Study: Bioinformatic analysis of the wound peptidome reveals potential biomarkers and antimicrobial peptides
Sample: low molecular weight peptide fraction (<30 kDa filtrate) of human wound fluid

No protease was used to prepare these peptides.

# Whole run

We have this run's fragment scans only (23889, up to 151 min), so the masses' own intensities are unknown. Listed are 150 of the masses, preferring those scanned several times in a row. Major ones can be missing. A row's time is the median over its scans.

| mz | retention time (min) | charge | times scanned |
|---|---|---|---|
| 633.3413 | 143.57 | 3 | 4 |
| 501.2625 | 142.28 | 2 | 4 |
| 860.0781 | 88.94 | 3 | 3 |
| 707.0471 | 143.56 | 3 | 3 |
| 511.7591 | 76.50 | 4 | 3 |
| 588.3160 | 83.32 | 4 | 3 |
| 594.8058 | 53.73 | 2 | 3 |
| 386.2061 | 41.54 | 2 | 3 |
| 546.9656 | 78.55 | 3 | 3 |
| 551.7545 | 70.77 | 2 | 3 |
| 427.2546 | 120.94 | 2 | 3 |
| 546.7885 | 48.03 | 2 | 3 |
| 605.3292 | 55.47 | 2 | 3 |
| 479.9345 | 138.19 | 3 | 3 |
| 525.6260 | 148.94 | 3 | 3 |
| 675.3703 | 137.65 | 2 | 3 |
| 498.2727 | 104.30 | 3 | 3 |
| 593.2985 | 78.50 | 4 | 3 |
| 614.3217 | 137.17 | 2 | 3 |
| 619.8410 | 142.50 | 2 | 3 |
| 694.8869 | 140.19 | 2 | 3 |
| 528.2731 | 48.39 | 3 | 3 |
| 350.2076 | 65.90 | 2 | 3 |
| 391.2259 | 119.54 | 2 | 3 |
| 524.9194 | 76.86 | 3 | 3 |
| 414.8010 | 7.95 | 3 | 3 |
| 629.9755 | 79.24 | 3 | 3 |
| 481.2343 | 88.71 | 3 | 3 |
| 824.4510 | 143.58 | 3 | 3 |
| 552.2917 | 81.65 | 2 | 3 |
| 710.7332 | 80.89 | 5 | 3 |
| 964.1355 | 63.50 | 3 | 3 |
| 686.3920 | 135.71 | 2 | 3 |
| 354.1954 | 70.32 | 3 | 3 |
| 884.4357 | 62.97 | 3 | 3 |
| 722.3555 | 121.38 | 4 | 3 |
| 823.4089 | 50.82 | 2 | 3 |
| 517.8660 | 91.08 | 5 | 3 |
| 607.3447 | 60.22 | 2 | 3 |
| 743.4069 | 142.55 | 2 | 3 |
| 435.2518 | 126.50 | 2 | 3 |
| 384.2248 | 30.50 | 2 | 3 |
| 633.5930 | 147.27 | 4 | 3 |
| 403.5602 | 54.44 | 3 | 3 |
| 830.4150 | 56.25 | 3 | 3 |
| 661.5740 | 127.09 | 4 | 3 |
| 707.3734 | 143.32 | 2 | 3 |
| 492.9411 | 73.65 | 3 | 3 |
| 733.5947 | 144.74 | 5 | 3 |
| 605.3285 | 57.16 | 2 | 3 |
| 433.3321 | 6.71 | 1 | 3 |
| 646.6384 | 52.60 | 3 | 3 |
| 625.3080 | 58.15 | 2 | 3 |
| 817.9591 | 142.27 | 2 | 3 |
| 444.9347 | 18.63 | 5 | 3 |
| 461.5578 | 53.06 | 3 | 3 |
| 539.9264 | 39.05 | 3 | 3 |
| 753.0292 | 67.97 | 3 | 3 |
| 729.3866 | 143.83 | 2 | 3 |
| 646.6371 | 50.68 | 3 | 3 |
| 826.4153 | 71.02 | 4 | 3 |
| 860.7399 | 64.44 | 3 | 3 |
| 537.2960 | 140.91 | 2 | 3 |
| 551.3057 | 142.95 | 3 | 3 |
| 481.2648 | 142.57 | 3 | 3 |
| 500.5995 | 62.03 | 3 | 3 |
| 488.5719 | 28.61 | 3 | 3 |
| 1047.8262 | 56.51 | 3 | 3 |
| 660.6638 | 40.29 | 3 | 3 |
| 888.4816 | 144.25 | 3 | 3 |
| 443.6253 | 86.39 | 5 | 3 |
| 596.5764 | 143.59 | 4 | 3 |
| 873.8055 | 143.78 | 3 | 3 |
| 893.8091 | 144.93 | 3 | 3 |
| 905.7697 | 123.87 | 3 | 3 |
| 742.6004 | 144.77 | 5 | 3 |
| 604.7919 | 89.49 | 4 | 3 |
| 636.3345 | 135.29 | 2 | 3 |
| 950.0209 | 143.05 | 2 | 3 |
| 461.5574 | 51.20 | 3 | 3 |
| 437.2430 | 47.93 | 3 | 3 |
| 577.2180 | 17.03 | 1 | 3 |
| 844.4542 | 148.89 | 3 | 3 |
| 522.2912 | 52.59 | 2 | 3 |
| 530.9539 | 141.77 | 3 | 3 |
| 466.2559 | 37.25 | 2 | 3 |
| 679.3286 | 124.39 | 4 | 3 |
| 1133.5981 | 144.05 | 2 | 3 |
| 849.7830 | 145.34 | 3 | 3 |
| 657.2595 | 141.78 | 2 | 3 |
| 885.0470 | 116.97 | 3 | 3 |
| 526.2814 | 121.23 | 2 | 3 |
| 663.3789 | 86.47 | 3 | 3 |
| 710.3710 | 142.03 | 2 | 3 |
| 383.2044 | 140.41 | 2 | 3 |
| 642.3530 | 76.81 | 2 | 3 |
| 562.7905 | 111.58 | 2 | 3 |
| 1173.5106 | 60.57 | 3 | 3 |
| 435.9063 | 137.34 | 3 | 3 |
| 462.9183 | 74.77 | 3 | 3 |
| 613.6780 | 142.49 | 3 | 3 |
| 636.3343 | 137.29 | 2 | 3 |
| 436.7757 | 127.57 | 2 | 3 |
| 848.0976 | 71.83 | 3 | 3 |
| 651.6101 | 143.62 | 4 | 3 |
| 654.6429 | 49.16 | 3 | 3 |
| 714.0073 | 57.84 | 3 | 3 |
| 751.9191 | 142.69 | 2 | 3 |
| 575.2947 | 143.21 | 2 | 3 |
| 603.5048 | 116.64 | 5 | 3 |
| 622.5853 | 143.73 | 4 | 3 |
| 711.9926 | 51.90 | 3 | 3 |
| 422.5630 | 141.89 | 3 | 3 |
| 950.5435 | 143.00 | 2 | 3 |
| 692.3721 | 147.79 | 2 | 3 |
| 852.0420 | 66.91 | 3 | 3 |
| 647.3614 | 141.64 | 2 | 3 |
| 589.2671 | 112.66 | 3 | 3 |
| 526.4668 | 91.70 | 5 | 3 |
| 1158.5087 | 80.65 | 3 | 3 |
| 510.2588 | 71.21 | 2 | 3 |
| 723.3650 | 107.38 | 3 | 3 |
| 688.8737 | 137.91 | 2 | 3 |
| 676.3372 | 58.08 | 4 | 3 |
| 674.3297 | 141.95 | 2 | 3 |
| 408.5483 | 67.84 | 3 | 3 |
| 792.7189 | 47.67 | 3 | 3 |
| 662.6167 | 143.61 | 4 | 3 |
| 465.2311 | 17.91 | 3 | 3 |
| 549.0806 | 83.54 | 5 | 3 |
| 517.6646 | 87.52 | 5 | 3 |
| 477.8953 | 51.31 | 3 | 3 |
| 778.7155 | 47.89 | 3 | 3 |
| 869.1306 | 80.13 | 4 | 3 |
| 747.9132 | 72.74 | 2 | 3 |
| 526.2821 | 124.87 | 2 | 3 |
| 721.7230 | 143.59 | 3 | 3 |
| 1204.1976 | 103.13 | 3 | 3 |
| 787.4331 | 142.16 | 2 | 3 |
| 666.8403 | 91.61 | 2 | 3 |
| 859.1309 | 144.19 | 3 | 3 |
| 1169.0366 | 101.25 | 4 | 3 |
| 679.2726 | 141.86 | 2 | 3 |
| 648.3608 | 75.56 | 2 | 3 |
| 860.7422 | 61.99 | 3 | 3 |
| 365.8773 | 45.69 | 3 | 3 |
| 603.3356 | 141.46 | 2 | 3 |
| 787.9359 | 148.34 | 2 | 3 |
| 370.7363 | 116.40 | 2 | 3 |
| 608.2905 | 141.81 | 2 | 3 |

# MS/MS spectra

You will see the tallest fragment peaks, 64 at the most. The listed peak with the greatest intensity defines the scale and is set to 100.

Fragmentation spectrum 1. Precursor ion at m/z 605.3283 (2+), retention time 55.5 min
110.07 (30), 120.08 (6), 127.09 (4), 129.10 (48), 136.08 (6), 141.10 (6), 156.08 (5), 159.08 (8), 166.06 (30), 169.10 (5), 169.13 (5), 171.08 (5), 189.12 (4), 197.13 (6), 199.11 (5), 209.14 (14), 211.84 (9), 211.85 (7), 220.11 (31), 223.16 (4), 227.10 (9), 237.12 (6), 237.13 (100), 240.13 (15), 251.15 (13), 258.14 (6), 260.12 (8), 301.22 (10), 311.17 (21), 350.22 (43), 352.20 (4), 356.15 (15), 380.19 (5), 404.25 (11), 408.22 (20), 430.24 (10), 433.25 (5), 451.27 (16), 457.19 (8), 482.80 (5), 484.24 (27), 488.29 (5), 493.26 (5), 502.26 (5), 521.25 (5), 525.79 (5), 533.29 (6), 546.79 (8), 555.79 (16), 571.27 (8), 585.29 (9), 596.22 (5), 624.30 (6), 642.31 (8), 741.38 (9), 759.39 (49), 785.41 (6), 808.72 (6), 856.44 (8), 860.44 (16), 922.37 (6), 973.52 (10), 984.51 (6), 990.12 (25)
Fragment annotation:
* 189.12 = y2
* 404.25 = y4
* 533.29 = y5
* 759.39 = y7
* 860.44 = y8
* 973.52 = y9
* 555.79 = y10^2+
* 237.13 = b2
* 350.22 = b3
* 451.27 = b4
* 546.79 = b10^2+
* 258.14 = y3-18
* 741.38 = y7-18
* 433.25 = b4-18
* 209.14 = a2
* 159.08 = internal-SA
* 199.11 = internal-TP
* 223.16 = internal-HL-28
* 227.10 = internal-PE
* 251.15 = internal-HL
* 352.20 = internal-HLT
* 356.15 = internal-PEE
* 457.19 = internal-TPEE
* 484.24 = internal-PEEK
* 571.27 = internal-PEEKS
* 642.31 = internal-PEEKSA
* 110.07 = Imm-H
Assignment: VHLTPEEKSAV
Conf.: 0.99

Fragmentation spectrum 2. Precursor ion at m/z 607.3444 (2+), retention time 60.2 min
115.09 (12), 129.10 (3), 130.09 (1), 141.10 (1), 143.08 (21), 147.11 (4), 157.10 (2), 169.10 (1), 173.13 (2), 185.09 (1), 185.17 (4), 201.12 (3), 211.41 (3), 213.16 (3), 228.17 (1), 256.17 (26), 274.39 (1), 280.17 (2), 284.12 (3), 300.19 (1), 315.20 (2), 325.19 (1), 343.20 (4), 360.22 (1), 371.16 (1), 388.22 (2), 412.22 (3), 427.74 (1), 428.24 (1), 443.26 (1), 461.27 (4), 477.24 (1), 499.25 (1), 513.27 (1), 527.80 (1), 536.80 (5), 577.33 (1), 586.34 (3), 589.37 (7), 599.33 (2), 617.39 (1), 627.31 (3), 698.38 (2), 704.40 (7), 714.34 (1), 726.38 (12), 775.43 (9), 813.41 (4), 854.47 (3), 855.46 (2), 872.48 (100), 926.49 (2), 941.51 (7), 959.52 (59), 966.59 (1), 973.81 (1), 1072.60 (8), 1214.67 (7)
Fragment annotation:
* 147.11 = y1
* 360.22 = y3
* 461.27 = y4
* 589.37 = y5
* 704.40 = y6
* 775.43 = y7
* 388.22 = y7^2+
* 872.48 = y8
* 959.52 = y9
* 1072.60 = y10
* 536.80 = y10^2+
* 427.74 = b8^2+
* 129.10 = y1-18
* 130.09 = y1-17
* 228.17 = y2-18
* 343.20 = y3-17
* 443.26 = y4-18
* 855.46 = y8-17
* 428.24 = y8-17^2+
* 941.51 = y9-18
* 527.80 = y10-18^2+
* 141.10 = internal-PA-28
* 157.10 = internal-SP-28
* 169.10 = internal-PA
* 173.13 = internal-LS-28
* 185.09 = internal-SP
* 201.12 = internal-LS
* 284.12 = internal-PAD
* 371.16 = internal-SPAD
* 412.22 = internal-PADK
* 513.27 = internal-PADKT
* 627.31 = internal-PADKTN
Assignment: (ac)-VLSPADKTNVK
Conf.: 0.99

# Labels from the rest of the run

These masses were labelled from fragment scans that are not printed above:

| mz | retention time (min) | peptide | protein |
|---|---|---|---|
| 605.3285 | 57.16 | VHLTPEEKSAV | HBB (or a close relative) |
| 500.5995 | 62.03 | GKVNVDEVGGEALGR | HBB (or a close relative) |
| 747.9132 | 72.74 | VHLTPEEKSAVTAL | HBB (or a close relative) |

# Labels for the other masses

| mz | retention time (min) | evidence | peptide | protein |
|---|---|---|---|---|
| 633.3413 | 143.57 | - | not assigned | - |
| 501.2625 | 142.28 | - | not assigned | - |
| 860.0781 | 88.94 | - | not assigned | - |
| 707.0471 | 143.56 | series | probably an ethoxylated polymer, in a series 44.026 Da apart in neutral mass | - |
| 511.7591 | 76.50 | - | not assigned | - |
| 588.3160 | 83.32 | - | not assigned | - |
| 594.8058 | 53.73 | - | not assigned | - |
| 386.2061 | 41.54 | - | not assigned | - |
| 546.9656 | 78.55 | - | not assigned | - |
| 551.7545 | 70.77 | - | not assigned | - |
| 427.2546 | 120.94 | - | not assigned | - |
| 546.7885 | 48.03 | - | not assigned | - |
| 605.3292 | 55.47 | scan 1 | VHLTPEEKSAV | HBB (or a close relative) |
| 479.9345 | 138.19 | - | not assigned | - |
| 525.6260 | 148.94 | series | probably an ethoxylated polymer, in a series 44.026 Da apart in neutral mass | - |
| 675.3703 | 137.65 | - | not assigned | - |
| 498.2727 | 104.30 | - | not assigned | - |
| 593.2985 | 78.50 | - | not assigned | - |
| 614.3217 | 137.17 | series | probably an ethoxylated polymer, in a series 44.026 Da apart in neutral mass | - |
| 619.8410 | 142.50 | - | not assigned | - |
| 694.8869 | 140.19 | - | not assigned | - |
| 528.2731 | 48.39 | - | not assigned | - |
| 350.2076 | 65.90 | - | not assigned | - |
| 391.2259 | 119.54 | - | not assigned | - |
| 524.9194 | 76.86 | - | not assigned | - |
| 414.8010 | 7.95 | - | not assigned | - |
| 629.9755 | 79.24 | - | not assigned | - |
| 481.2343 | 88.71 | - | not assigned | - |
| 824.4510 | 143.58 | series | probably an ethoxylated polymer, in a series 44.026 Da apart in neutral mass | - |
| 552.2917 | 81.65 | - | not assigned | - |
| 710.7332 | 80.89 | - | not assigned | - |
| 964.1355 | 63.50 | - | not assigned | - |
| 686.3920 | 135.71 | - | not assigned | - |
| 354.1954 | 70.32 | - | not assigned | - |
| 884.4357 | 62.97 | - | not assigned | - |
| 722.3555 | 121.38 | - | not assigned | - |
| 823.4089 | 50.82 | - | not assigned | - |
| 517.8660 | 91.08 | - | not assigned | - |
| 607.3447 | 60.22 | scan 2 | (ac)-VLSPADKTNVK | HBA1 (or a close relative) |
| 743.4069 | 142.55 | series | probably an ethoxylated polymer, in a series 44.026 Da apart in neutral mass | - |
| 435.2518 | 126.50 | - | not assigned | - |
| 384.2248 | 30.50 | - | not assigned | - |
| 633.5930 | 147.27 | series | probably an ethoxylated polymer, in a series 44.026 Da apart in neutral mass | - |
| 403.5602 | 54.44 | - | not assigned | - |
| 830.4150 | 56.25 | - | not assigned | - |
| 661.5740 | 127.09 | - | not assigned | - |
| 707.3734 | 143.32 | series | probably an ethoxylated polymer, in a series 44.026 Da apart in neutral mass | - |
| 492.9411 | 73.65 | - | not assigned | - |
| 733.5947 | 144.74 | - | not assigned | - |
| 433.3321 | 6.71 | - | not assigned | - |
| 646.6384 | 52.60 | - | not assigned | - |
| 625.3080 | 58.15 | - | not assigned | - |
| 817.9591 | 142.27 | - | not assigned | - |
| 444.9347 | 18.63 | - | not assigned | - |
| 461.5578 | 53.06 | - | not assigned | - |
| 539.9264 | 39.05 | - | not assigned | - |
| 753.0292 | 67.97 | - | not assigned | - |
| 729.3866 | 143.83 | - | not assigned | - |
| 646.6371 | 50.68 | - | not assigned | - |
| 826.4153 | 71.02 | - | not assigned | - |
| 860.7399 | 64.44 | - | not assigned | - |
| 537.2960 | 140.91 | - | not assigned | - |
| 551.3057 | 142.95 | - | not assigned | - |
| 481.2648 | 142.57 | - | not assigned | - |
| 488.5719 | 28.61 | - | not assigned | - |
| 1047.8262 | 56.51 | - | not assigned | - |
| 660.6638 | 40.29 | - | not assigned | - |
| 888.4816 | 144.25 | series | probably an ethoxylated polymer, in a series 44.026 Da apart in neutral mass | - |
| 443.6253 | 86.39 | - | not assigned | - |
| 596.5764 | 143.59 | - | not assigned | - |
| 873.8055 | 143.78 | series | probably an ethoxylated polymer, in a series 44.026 Da apart in neutral mass | - |
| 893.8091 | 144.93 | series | probably an ethoxylated polymer, in a series 44.026 Da apart in neutral mass | - |
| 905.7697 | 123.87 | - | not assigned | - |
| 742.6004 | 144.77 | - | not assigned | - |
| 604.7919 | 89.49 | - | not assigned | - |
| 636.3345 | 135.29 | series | probably an ethoxylated polymer, in a series 44.026 Da apart in neutral mass | - |
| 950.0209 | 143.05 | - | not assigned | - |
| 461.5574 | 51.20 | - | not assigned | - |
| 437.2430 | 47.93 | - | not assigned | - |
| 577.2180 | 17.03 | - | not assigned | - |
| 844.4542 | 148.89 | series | probably an ethoxylated polymer, in a series 44.026 Da apart in neutral mass | - |
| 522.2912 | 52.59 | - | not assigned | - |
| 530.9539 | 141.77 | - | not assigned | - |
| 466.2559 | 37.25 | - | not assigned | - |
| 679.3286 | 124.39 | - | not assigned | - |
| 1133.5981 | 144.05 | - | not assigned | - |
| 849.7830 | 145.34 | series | probably an ethoxylated polymer, in a series 44.026 Da apart in neutral mass | - |
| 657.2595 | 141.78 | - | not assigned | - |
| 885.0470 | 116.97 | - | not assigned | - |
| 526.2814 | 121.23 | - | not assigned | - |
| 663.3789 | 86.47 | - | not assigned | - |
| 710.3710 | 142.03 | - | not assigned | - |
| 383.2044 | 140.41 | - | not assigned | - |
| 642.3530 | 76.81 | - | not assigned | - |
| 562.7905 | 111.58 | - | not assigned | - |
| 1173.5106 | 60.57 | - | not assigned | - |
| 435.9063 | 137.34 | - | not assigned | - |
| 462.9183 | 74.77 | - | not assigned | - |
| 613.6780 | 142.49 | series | probably an ethoxylated polymer, in a series 44.026 Da apart in neutral mass | - |
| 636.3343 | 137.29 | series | probably an ethoxylated polymer, in a series 44.026 Da apart in neutral mass | - |
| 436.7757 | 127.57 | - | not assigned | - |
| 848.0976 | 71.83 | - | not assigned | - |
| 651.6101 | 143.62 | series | probably an ethoxylated polymer, in a series 44.026 Da apart in neutral mass | - |
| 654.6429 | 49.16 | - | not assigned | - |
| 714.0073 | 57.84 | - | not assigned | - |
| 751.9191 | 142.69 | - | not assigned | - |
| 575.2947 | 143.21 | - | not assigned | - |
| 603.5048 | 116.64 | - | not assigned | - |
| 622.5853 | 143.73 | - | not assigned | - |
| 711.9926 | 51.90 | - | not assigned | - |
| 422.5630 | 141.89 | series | probably an ethoxylated polymer, in a series 44.026 Da apart in neutral mass | - |
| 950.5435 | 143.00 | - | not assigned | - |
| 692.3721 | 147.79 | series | probably an ethoxylated polymer, in a series 44.026 Da apart in neutral mass | - |
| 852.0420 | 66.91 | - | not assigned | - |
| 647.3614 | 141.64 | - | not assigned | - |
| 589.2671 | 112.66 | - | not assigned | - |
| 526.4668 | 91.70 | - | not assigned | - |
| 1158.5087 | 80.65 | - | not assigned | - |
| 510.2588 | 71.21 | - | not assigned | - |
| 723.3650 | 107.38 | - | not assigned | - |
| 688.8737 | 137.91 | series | probably an ethoxylated polymer, in a series 44.026 Da apart in neutral mass | - |
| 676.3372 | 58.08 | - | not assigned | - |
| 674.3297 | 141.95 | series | probably an ethoxylated polymer, in a series 44.026 Da apart in neutral mass | - |
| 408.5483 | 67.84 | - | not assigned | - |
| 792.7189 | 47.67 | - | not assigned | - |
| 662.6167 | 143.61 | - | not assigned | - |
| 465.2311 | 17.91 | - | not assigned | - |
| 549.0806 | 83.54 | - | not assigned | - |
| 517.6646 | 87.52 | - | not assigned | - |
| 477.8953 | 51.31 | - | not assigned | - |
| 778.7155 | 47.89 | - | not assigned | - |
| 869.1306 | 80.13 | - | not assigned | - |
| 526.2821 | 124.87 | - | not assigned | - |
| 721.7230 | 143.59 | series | probably an ethoxylated polymer, in a series 44.026 Da apart in neutral mass | - |
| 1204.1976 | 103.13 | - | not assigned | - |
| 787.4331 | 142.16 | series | probably an ethoxylated polymer, in a series 44.026 Da apart in neutral mass | - |
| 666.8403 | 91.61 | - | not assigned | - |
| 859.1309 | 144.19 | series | probably an ethoxylated polymer, in a series 44.026 Da apart in neutral mass | - |
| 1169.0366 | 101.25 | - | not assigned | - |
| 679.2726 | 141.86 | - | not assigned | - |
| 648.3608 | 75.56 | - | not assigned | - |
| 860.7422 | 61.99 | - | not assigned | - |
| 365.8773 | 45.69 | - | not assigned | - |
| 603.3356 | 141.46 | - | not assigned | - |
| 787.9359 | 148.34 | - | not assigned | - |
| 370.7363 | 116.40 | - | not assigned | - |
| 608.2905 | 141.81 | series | probably an ethoxylated polymer, in a series 44.026 Da apart in neutral mass | - |

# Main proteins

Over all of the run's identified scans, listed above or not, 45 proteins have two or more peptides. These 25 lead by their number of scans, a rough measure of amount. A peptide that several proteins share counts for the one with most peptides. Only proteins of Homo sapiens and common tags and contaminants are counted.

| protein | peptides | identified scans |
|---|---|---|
| Hemoglobin subunit alpha (HBA1, P69905) | 135 | 258 |
| Hemoglobin subunit beta (HBB, P68871) | 101 | 164 |
| Fibrinogen alpha chain (FGA, P02671) | 89 | 122 |
| Fibrinogen beta chain (FGB, P02675) | 23 | 25 |
| Neuroblast differentiation-associated protein AHNAK (AHNAK, Q09666) | 22 | 22 |
| Thymosin beta-4 (TMSB4X, P62328) | 7 | 22 |
| Inter-alpha-trypsin inhibitor heavy chain H4 (ITIH4, Q14624) | 11 | 16 |
| Actin, aortic smooth muscle (ACTA2, P62736) (or a close relative) | 14 | 14 |
| Apolipoprotein A-IV (APOA4, P06727) | 13 | 13 |
| Apolipoprotein A-I (APOA1, P02647) | 13 | 13 |
| Albumin (ALB, P02768) | 12 | 12 |
| Collagen alpha-2(I) chain (COL1A2, P08123) | 11 | 11 |
| Albumin (ALB, P02769, Bos taurus), a common contaminant | 6 | 9 |
| Carbonic anhydrase 1 (CA1, P00915) | 6 | 8 |
| Myosin-2 (MYH2, Q9UKX2) | 7 | 7 |
| Filaggrin (FLG, P20930) | 7 | 7 |
| Vimentin (VIM, P08670) | 6 | 6 |
| Glyceraldehyde-3-phosphate dehydrogenase (GAPDH, P04406) | 5 | 5 |
| Histone H1.4 (H1-4, P10412) | 5 | 5 |
| Complement C3 (C3, P01024) | 5 | 5 |
| Apolipoprotein A-II (APOA2, P02652) | 4 | 4 |
| Prothrombin (F2, P00734) | 4 | 4 |
| Cofilin-1 (CFL1, P23528) | 4 | 4 |
| Apolipoprotein C-III (APOC3, P02656) | 4 | 4 |
| Myosin-7 (MYH7, P12883) | 4 | 4 |